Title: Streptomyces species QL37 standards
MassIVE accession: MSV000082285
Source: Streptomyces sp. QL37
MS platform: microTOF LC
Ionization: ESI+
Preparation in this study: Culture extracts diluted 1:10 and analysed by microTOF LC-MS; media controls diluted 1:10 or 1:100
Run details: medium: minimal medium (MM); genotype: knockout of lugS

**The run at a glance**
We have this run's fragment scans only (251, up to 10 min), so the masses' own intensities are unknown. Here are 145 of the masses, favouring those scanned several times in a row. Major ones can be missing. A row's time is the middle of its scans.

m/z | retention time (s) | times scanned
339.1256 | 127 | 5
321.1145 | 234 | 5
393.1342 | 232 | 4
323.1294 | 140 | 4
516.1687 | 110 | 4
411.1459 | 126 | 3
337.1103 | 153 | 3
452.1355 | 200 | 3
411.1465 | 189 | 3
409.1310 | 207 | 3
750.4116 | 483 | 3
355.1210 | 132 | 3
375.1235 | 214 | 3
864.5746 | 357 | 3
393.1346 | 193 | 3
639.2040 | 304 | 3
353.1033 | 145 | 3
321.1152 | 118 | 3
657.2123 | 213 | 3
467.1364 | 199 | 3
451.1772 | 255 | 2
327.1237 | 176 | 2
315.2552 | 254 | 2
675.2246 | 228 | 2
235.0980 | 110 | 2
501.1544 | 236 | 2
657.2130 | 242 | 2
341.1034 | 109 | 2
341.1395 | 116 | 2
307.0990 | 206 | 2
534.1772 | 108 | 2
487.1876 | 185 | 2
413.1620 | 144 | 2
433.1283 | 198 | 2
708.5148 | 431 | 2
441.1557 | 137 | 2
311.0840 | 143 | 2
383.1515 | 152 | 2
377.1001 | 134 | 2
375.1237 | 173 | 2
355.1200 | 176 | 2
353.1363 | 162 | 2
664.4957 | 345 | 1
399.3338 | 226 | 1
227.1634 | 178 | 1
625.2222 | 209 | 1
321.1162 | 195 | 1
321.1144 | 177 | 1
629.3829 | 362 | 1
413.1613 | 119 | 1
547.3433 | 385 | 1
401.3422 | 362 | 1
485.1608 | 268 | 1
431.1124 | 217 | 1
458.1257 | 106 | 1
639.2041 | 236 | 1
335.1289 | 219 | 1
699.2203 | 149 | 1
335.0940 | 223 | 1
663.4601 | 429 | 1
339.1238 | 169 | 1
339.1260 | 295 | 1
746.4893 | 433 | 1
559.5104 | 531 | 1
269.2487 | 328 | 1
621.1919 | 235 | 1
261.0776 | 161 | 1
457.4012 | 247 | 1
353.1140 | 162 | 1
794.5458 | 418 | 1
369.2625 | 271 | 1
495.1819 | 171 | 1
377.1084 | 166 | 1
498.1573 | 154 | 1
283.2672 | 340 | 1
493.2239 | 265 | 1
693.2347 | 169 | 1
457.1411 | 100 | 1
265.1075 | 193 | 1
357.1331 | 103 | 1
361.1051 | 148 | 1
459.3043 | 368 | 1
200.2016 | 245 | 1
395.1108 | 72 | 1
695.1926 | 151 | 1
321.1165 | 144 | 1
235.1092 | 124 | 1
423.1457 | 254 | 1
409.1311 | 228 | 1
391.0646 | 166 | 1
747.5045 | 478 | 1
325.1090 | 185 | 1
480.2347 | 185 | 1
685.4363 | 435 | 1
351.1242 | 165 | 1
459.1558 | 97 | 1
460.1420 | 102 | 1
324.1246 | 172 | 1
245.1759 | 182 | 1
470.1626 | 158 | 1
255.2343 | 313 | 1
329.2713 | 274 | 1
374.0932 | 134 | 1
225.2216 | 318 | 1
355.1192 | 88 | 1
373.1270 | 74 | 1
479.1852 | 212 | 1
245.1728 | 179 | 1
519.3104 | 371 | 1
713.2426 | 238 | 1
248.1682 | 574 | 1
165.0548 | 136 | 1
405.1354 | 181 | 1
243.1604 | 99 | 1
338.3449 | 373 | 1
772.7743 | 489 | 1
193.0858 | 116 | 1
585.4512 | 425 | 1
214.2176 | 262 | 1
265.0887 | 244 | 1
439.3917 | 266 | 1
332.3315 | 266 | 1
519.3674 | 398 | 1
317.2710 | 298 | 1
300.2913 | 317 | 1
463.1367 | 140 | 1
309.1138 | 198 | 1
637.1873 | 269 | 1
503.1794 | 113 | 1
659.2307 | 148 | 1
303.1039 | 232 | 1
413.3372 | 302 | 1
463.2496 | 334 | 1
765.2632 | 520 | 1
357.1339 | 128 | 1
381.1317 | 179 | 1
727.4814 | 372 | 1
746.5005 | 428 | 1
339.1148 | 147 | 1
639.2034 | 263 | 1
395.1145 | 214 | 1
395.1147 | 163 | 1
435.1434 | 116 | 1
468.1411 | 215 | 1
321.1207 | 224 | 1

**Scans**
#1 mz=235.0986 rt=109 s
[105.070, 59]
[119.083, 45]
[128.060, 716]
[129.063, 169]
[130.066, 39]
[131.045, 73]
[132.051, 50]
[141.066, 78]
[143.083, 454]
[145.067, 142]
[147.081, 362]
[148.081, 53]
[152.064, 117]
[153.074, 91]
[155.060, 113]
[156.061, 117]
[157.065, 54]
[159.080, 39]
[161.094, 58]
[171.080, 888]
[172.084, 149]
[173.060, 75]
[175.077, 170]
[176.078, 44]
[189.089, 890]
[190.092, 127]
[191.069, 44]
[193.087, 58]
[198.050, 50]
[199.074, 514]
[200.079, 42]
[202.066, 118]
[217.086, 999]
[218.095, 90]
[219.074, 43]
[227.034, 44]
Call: Likely formula C13H14O4 ([M+H]+, ion C13H15O4+). Estimated probability 0.92.
Fragment ions:
  217.086 C13H13O3+ (H2O lost)
  199.074 C13H11O2+ (2 H2O lost)
  193.087 C11H13O3+ (C2H2O lost)
  191.069 C11H11O3+ (C2H4O lost)
  189.089 C12H13O2+ (CH2O2 lost)
  175.077 C11H11O2+ (C2H4O2 lost)
  173.060 C11H9O2+ (C2H6O2 lost)
  171.080 C12H11O+ (CH2O2 + H2O lost)
  147.081 C10H11O+ (C3H4O3 lost)
  105.070 C8H9+

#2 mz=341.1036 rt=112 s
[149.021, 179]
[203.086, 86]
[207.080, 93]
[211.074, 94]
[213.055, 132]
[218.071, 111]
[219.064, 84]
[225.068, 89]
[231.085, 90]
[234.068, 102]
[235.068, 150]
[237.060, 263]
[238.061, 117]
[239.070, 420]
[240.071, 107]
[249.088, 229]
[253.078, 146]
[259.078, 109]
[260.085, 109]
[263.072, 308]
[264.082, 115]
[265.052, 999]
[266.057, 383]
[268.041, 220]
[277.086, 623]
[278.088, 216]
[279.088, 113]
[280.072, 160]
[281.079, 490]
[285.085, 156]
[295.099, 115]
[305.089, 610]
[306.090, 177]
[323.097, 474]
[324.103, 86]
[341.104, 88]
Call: Likely formula C19H16O6 ([M+H]+, ion C19H17O6+). Estimated probability 0.93.
Fragment ions:
  341.104 C19H17O6+ (precursor)
  295.099 C18H15O4+ (CH2O2 lost)
  281.079 C17H13O4+ (C2H4O2 lost)
  277.086 C18H13O3+ (CH2O2 + H2O lost)
  265.052 C16H9O4+ (C3H8O2 lost)
  263.072 C17H11O3+ (C2H6O3 lost)
  259.078 C18H11O2+
  249.088 C17H13O2+ (C2H4O4 lost)
  239.070 C15H11O3+
  219.064 C12H11O4+
  213.055 C13H9O3+
  211.074 C14H11O2+
  207.080 C15H11O+
  203.086 C16H11+

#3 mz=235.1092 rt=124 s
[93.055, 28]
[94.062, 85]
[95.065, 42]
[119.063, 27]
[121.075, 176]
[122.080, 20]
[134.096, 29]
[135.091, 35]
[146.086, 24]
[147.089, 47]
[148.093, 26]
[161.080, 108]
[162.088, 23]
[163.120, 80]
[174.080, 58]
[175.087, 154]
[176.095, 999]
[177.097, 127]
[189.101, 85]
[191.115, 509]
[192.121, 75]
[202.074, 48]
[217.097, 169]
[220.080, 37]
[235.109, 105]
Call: Likely formula C12H14N2O3 ([M+H]+, ion C12H15N2O3+). Estimated probability 0.91.
Fragment ions:
  235.109 C12H15N2O3+ (precursor)
  217.097 C12H13N2O2+ (H2O lost)
  189.101 C11H13N2O+ (CH2O2 lost)
  175.087 C10H11N2O+ (C2H4O2 lost)
  121.075 C7H9N2+

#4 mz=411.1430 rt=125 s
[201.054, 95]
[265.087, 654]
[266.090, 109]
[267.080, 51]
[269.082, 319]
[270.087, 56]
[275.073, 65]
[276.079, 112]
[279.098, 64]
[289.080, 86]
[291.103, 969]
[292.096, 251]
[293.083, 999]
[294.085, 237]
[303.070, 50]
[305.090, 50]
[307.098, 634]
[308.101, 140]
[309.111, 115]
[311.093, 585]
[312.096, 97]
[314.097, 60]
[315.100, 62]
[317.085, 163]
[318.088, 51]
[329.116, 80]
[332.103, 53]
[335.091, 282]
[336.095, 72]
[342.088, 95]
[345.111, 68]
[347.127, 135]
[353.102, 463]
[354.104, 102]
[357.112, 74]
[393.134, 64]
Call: Likely formula C23H22O7 ([M+H]+, ion C23H23O7+). Estimated probability 0.85.
Fragment ions:
  393.134 C23H21O6+ (H2O lost)
  357.112 C23H17O4+ (3 H2O lost)
  353.102 C20H17O6+ (C3H6O lost)
  347.127 C22H19O4+ (CH2O2 + H2O lost)
  345.111 C22H17O4+
  335.091 C20H15O5+ (C3H8O2 lost)
  329.116 C22H17O3+
  315.100 C21H15O3+
  311.093 C18H15O5+
  309.111 C19H17O4+
  307.098 C19H15O4+
  293.083 C18H13O4+
  279.098 C18H15O3+
  275.073 C18H11O3+
  269.082 C16H13O4+
  267.080 C20H11O+
  265.087 C17H13O3+
  201.054 C12H9O3+

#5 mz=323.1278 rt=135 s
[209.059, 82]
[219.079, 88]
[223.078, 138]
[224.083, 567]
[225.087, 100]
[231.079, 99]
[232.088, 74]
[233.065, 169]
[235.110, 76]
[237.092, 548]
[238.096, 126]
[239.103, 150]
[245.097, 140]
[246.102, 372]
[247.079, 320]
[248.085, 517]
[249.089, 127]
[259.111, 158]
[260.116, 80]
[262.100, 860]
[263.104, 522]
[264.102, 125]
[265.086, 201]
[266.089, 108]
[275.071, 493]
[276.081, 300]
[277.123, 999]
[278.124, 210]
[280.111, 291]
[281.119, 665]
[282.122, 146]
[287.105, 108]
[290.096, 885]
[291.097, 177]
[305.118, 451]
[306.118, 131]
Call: Likely formula C20H18O4 ([M+H]+, ion C20H19O4+). Estimated probability 0.97.
Fragment ions:
  305.118 C20H17O3+ (H2O lost)
  287.105 C20H15O2+ (2 H2O lost)
  281.119 C18H17O3+ (C2H2O lost)
  277.123 C19H17O2+ (CH2O2 lost)
  275.071 C18H11O3+
  265.086 C17H13O3+ (C3H6O lost)
  263.104 C18H15O2+ (C2H4O2 lost)
  259.111 C19H15O+ (CH2O2 + H2O lost)
  245.097 C18H13O+ (C2H6O3 lost)
  237.092 C16H13O2+ (C4H6O2 lost)
  235.110 C17H15O+ (C3H4O3 lost)
  231.079 C17H11O+ (C3H8O3 lost)
  219.079 C16H11O+
  209.059 C14H9O2+

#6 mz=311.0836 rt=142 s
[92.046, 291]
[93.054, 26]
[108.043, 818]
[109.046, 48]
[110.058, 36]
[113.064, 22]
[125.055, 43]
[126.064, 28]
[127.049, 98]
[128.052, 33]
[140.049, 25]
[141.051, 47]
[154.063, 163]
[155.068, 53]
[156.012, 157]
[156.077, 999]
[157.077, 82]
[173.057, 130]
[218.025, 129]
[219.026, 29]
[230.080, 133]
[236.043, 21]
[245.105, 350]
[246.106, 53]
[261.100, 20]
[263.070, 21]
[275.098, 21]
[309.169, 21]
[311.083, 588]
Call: [M+H]+ of Sulfadimethoxine (C12H14N4O4S); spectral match. COc1cc(NS(=O)(=O)c2ccc(N)cc2)nc(OC)n1 The isomer Sulfadoxine (COc1ncnc(NS(=O)(=O)c2ccc(N)cc2)c1OC) fits about as well. Compound class: Benzenoids > Benzene and substituted derivatives.
Fragment ions:
  311.083 C12H15N4O4S+ (precursor)
  245.105 C12H13N4O2+ (H2O2S lost)
  156.077 C6H10N3O2+
  156.012 C6H6NO2S+
  127.049 C5H7N2O2+
  126.064 C5H8N3O+
  125.055 C2H9N2O4+
  108.043 C6H6NO+
  93.054 C3H9O3+

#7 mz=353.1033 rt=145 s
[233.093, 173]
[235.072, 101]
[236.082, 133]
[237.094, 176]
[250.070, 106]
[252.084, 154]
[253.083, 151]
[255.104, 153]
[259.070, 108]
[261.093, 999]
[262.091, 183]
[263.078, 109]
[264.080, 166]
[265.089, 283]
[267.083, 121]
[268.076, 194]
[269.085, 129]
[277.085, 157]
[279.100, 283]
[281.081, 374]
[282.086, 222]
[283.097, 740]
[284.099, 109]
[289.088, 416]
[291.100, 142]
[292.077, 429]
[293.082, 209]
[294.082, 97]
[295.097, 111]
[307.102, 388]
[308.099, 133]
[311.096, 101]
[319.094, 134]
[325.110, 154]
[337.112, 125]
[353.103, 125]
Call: Likely formula C20H16O6 ([M+H]+, ion C20H17O6+). Estimated probability 0.84.
Candidates for C20H16O6 [M+H]+, with the chance of each:
  0.08 COc1cccc2c1C(=O)c1c(O)cc3c(c1C2=O)C(=O)CC(C)(O)C3
  0.04 stemphyperylenol, O=C1CC(O)C2c3ccc(O)c4c3C(c3ccc(O)c1c32)C(O)CC4=O
  0.88 something else
Fragment ions:
  353.103 C20H17O6+ (precursor)
  325.110 C19H17O5+ (CO lost)
  295.097 C18H15O4+ (C2H2O2 lost)
  289.088 C19H13O3+ (CH2O2 + H2O lost)
  283.097 C17H15O4+ (C3H2O2 lost)
  281.081 C17H13O4+ (C3H4O2 lost)
  279.100 C18H15O3+ (C2H2O3 lost)
  277.085 C18H13O3+ (C2H4O3 lost)
  261.093 C18H13O2+ (C2H4O4 lost)
  255.104 C16H15O3+ (C4H2O3 lost)
  233.093 C17H13O+

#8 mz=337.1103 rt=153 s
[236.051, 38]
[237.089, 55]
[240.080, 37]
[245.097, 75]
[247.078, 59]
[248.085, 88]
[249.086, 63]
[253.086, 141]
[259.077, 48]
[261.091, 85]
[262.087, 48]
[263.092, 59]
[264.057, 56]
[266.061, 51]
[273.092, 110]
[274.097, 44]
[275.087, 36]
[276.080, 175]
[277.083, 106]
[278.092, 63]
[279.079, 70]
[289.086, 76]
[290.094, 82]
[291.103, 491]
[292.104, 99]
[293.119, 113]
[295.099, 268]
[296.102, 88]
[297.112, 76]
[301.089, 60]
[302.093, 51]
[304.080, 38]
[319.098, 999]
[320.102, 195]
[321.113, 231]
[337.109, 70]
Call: [M+H]+ of C20H16O5. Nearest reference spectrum 3-hydroxy-8-methoxy-3-methyl-2,4-dihydrobenzo[a]anthracene-1,7,12-trione, COc1cccc2c1C(=O)c1ccc3c(c1C2=O)C(=O)CC(C)(O)C3; the fit is partial, so an isomer is as likely. Belongs to Phenylpropanoids and polyketides / Angucyclines.
Fragment ions:
  337.109 C20H17O5+ (precursor)
  319.098 C20H15O4+ (H2O lost)
  301.089 C20H13O3+ (2 H2O lost)
  295.099 C18H15O4+ (C2H2O lost)
  293.119 C19H17O3+ (CO2 lost)
  277.083 C18H13O3+ (C2H4O2 lost)
  273.092 C19H13O2+ (CH2O2 + H2O lost)
  261.091 C18H13O2+ (C2H4O3 lost)
  253.086 C16H13O3+ (C4H4O2 lost)
  245.097 C18H13O+ (C2H4O4 lost)

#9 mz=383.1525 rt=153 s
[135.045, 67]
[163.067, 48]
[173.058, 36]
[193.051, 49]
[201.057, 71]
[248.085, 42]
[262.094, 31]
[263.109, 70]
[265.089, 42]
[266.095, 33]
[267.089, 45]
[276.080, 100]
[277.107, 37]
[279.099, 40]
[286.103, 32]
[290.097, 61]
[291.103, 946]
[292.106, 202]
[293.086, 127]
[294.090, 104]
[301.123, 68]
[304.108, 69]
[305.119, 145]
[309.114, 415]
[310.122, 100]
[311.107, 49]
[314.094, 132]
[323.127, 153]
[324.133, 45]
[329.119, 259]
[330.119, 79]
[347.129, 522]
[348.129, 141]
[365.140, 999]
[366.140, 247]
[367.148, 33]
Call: Likely formula C22H22O6 ([M+H]+, ion C22H23O6+). Estimated probability 0.96.
Fragment ions:
  365.140 C22H21O5+ (H2O lost)
  347.129 C22H19O4+ (2 H2O lost)
  329.119 C22H17O3+ (3 H2O lost)
  323.127 C20H19O4+ (C2H4O2 lost)
  311.107 C22H15O2+
  309.114 C19H17O4+ (C3H6O2 lost)
  305.119 C20H17O3+ (C2H6O3 lost)
  301.123 C21H17O2+
  279.099 C18H15O3+
  267.089 C13H15O6+
  265.089 C17H13O3+
  263.109 C18H15O2+
  201.057 C12H9O3+
  193.051 C10H9O4+
  135.045 C8H7O2+

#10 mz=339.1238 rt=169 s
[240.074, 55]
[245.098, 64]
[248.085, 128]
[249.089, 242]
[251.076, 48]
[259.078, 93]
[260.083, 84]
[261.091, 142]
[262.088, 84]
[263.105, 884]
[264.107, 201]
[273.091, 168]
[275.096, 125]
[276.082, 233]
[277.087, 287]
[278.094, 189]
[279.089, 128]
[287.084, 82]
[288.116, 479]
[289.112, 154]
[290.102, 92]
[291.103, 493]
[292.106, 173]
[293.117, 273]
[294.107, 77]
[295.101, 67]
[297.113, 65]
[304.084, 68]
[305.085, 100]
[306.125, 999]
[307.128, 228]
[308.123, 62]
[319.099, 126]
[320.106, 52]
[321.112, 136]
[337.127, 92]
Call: Likely formula C20H18O5 ([M+H]+, ion C20H19O5+). Estimated probability 0.78.
Fragment ions:
  321.112 C20H17O4+ (H2O lost)
  297.113 C18H17O4+ (C2H2O lost)
  293.117 C19H17O3+ (CH2O2 lost)
  277.087 C18H13O3+ (C2H6O2 lost)
  273.091 C19H13O2+
  263.105 C18H15O2+ (C2H4O3 lost)
  261.091 C18H13O2+ (C2H6O3 lost)
  249.089 C17H13O2+ (C3H6O3 lost)
  245.098 C18H13O+ (C2H6O4 lost)

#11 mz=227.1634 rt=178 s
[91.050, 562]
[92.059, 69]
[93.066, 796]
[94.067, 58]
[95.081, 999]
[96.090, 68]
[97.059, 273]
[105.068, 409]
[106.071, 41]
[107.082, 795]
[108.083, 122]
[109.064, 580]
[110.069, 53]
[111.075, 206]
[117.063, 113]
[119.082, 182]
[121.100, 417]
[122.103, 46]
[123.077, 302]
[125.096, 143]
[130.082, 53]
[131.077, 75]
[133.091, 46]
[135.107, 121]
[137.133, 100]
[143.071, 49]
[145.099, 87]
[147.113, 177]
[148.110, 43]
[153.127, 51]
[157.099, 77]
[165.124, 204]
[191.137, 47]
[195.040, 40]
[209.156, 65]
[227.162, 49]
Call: Likely formula C13H22O3 ([M+H]+, ion C13H23O3+). Much of the strong signal is not assigned to this ion.

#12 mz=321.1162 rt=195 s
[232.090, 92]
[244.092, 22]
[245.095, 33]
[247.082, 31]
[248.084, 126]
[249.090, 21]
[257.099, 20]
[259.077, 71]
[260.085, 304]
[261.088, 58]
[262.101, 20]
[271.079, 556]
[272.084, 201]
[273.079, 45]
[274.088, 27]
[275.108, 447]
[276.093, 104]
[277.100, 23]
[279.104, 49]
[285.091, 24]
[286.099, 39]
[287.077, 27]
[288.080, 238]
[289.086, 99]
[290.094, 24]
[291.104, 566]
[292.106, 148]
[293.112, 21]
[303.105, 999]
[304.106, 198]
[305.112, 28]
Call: Likely formula C20H16O4 ([M+H]+, ion C20H17O4+). Estimated probability 0.76.
Fragment ions:
  303.105 C20H15O3+ (H2O lost)
  279.104 C18H15O3+ (C2H2O lost)
  275.108 C19H15O2+ (CH2O2 lost)
  259.077 C18H11O2+ (C2H6O2 lost)

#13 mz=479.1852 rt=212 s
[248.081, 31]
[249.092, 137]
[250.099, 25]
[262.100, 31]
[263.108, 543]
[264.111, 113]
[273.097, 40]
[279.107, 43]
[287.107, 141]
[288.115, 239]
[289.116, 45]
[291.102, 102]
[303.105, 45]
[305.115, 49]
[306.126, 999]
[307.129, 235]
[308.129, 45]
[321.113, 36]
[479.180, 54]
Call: Tentatively CCOc1ccc(OCc2ccc(-c3ccc(-c4ccc(C(C)O)cc4)c(F)c3F)cc2)c(F)c1 or a related isomer (C29H25F3O3, [M+H]+). Estimated probability 0.52.
Fragment ions:
  479.180 C29H26F3O3+ (precursor)
  303.105 C20H15O3+

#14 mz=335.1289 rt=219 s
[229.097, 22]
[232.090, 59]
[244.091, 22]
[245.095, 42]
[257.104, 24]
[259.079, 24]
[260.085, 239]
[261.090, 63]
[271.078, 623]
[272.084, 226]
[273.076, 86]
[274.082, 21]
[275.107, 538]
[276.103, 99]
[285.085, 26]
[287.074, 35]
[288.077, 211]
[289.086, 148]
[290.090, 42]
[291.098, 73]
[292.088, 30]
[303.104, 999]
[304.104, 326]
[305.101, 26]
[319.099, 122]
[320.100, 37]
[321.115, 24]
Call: Likely formula C21H18O4 ([M+H]+, ion C21H19O4+). Estimated probability 0.78.
Fragment ions:
  319.099 C20H15O4+ (CH4 lost)
  303.104 C20H15O3+ (CH4O lost)
  289.086 C19H13O3+ (C2H6O lost)
  275.107 C19H15O2+ (C2H4O2 lost)
  271.078 C19H11O2+
  245.095 C18H13O+ (C3H6O3 lost)

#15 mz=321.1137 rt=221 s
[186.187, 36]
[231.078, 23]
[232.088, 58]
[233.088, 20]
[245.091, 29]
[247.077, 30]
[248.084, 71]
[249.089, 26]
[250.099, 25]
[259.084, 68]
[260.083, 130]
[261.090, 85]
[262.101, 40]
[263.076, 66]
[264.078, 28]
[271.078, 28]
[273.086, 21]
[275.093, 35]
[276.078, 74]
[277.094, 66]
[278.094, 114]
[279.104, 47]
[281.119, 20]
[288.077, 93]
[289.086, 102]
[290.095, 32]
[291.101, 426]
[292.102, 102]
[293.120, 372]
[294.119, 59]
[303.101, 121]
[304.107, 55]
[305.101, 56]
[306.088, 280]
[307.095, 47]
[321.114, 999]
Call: Likely formula C20H16O4 ([M+H]+, ion C20H17O4+). Estimated probability 0.78.
Fragment ions:
  321.114 C20H17O4+ (precursor)
  303.101 C20H15O3+ (H2O lost)
  293.120 C19H17O3+ (CO lost)
  289.086 C19H13O3+ (CH4O lost)
  279.104 C18H15O3+ (C2H2O lost)
  271.078 C19H11O2+
  261.090 C18H13O2+ (C2H4O2 lost)
  247.077 C17H11O2+ (C3H6O2 lost)
  231.078 C17H11O+ (C3H6O3 lost)

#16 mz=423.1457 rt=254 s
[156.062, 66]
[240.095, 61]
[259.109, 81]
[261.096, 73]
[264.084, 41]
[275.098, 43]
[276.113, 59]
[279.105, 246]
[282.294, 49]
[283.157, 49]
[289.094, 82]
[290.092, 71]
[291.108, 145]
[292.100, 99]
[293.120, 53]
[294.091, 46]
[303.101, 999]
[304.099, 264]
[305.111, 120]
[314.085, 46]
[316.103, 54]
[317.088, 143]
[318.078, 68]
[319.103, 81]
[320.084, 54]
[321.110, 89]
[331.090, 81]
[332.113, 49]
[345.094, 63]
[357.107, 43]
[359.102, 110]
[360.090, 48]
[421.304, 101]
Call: Likely formula C24H22O7 ([M+H]+, ion C24H23O7+). This scan alone may not settle the call. Estimated probability 0.78.
Fragment ions:
  345.094 C18H17O7+ (C6H6 lost)
  321.110 C20H17O4+
  303.101 C20H15O3+
  293.120 C19H17O3+
  279.105 C18H15O3+
  259.109 C19H15O+

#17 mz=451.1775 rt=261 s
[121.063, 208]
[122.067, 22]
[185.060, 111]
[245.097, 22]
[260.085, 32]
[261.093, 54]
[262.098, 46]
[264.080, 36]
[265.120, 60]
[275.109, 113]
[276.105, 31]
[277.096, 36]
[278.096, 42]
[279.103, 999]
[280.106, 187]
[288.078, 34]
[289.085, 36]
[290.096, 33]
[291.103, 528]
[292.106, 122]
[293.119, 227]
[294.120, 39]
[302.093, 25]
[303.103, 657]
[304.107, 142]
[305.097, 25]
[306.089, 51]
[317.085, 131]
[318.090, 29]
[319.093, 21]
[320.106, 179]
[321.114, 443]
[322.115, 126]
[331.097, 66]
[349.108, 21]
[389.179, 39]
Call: Likely formula C26H26O7 ([M+H]+, ion C26H27O7+). Estimated probability 0.78.
Fragment ions:
  331.097 C21H15O4+
  321.114 C20H17O4+
  303.103 C20H15O3+
  293.119 C19H17O3+
  279.103 C18H15O3+
  275.109 C19H15O2+
  265.120 C18H17O2+
  261.093 C18H13O2+
  185.060 C12H9O2+
  121.063 C8H9O+

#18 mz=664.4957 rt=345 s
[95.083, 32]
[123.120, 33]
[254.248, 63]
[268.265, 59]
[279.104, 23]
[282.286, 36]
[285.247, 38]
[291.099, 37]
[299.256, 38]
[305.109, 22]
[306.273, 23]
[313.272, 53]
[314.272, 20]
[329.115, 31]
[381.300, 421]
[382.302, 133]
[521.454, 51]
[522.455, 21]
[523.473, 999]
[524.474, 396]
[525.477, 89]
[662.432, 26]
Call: phosphatidylethanolamine; PE 30:0; C35H70NO8P; [M+H]+.
Fragment ions:
  523.473 C33H63O4+
  381.300 C23H41O4+
  313.272 C19H37O3+
  268.265 C17H34NO+
  254.248 C16H32NO+

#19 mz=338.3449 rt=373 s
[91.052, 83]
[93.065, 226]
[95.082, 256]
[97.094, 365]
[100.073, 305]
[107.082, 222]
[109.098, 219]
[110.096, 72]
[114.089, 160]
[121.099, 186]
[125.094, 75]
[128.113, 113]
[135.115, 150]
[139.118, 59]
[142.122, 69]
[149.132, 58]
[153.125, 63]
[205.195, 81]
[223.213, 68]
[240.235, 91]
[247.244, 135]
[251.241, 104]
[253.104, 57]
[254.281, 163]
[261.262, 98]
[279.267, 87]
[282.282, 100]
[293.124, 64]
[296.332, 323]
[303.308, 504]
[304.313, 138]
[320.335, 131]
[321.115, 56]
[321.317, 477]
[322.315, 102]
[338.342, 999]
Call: Tentatively the lipid FA 22:1 amide (C22H43NO, [M+H]+).

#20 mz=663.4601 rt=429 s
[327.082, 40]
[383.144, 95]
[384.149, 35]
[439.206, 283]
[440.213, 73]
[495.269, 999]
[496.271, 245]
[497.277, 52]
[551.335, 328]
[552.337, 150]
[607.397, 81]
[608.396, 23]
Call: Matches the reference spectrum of Tris(2,4-di-tert-butylphenyl)phosphate. Formula C42H63O4P, ion [M+H]+, structure CC(C)(C)c1ccc(OP(=O)(Oc2ccc(C(C)(C)C)cc2C(C)(C)C)Oc2ccc(C(C)(C)C)cc2C(C)(C)C)c(C(C)(C)C)c1.
Fragment ions:
  607.397 C38H56O4P+ (C4H8 lost)
  551.335 C34H48O4P+
  495.269 C30H40O4P+
  439.206 C26H32O4P+
  383.144 C22H24O4P+

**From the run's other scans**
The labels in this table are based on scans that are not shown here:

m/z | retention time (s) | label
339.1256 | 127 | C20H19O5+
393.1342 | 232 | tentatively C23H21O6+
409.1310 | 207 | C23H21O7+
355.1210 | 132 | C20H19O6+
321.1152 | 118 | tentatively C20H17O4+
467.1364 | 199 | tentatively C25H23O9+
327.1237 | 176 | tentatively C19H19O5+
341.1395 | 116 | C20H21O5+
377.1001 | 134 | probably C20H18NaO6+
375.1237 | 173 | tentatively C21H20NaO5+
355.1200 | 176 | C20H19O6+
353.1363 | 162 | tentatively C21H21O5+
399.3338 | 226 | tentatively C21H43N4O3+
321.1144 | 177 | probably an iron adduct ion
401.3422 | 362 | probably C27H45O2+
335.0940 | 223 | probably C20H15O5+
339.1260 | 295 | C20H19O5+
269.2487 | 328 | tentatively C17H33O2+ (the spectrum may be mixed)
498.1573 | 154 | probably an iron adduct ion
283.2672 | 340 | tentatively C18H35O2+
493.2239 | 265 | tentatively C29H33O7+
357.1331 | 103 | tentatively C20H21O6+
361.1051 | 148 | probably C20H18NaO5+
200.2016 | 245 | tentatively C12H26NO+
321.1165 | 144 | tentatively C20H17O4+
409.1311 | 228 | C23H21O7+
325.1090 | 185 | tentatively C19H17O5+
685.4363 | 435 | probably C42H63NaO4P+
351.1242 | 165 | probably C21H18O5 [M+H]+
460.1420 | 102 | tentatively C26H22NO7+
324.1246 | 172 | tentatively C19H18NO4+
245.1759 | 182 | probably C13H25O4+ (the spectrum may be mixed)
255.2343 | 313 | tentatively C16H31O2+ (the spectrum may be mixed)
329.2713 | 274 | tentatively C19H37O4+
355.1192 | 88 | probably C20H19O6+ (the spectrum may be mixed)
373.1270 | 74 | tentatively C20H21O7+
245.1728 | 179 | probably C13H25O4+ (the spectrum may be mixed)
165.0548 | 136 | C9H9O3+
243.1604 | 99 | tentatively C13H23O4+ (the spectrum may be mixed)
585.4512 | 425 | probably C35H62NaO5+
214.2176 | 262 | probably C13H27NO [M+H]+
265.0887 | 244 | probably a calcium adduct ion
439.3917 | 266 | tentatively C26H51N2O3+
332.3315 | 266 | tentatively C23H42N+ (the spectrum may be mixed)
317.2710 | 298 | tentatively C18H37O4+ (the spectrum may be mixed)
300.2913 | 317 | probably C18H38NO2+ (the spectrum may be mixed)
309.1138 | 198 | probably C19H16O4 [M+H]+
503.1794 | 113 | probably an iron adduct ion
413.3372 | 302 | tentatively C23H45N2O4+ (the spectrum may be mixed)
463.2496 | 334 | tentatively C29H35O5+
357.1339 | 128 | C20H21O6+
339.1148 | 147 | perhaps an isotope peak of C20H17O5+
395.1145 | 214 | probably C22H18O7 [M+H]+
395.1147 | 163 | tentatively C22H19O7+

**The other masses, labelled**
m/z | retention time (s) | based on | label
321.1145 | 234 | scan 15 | probably C20H16O4 [M+H]+
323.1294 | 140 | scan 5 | probably C20H18O4 [M+H]+
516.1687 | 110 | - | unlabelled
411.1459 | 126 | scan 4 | probably C23H22O7 [M+H]+
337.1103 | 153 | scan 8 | tentatively 3-hydroxy-8-methoxy-3-methyl-2,4-dihydrobenzo[a]anthracene-1,7,12-trione or an isomer, C20H16O5 [M+H]+
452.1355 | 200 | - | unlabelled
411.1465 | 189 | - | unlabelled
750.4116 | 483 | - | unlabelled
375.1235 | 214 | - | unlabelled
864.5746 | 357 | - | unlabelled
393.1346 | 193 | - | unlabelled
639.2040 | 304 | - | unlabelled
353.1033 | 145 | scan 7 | probably C20H16O6 [M+H]+
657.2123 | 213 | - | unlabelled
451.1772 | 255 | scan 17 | probably C26H26O7 [M+H]+
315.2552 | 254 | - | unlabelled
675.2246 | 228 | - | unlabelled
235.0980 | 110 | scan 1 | probably C13H14O4 [M+H]+
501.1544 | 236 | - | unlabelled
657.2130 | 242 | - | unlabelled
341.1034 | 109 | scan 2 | probably C19H16O6 [M+H]+
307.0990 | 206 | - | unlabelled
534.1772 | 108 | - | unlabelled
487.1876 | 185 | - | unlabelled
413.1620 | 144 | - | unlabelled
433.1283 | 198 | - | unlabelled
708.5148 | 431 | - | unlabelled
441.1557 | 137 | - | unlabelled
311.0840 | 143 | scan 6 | putatively Sulfadimethoxine or an isomer, C12H14N4O4S [M+H]+, often an added standard
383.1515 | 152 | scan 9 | probably C22H22O6 [M+H]+
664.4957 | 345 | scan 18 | PE 30:0, C35H70NO8P [M+H]+
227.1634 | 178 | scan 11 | probably C13H22O3 [M+H]+ (the spectrum may be mixed)
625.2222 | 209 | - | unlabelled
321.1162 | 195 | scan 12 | probably C20H16O4 [M+H]+
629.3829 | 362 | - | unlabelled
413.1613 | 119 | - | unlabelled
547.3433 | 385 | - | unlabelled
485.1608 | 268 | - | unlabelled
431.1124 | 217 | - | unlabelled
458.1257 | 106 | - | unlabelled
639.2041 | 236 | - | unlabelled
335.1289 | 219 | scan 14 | probably C21H18O4 [M+H]+
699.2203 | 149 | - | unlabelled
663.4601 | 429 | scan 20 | putatively Tris(2,4-di-tert-butylphenyl)phosphate, C42H63O4P [M+H]+, usually a lab contaminant
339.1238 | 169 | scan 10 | probably C20H18O5 [M+H]+
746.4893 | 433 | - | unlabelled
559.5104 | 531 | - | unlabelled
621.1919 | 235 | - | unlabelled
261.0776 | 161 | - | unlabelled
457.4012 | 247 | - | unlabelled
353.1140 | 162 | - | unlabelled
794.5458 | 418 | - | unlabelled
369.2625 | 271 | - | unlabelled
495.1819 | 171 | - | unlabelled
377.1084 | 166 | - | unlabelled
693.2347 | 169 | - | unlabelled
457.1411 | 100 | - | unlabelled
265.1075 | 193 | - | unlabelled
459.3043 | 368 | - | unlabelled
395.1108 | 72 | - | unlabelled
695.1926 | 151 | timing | probably [2M+Na]+ of the molecule that gives 337.1103 (C20H16O5)
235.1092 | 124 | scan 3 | probably C12H14N2O3 [M+H]+
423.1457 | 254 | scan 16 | probably C24H22O7 [M+H]+
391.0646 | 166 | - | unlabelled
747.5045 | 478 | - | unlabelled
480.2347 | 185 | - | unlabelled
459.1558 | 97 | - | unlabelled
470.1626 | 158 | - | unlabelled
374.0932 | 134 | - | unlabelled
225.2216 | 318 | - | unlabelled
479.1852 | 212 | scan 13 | tentatively CCOc1ccc(OCc2ccc(-c3ccc(-c4ccc(C(C)O)cc4)c(F)c3F)cc2)c(F)c1 or an isomer, C29H25F3O3 [M+H]+
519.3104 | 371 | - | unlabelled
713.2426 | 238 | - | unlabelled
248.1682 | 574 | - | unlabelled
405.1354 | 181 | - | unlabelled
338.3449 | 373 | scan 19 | tentatively FA 22:1 amide, C22H43NO [M+H]+, usually a lab contaminant
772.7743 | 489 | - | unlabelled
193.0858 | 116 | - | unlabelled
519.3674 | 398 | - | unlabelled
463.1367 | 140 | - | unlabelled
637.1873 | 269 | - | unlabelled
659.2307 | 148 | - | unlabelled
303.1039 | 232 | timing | probably [M+H-H2O]+ of the molecule that gives 321.1145 (C20H16O4)
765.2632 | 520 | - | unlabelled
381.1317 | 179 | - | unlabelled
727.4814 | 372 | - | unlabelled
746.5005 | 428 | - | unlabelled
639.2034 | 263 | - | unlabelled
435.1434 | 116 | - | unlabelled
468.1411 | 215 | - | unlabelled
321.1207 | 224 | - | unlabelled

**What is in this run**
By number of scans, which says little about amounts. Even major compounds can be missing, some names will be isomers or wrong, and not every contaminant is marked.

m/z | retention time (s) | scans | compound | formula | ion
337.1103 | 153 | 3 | tentatively 3-hydroxy-8-methoxy-3-methyl-2,4-dihydrobenzo[a]anthracene-1,7,12-trione or an isomer | C20H16O5 | [M+H]+
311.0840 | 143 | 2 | putatively Sulfadimethoxine or an isomer, often an added standard | C12H14N4O4S | [M+H]+
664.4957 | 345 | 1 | PE 30:0 | C35H70NO8P | [M+H]+
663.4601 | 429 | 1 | putatively Tris(2,4-di-tert-butylphenyl)phosphate, usually a lab contaminant | C42H63O4P | [M+H]+
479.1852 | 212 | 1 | tentatively CCOc1ccc(OCc2ccc(-c3ccc(-c4ccc(C(C)O)cc4)c(F)c3F)cc2)c(F)c1 or an isomer | C29H25F3O3 | [M+H]+
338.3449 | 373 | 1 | tentatively FA 22:1 amide, usually a lab contaminant | C22H43NO | [M+H]+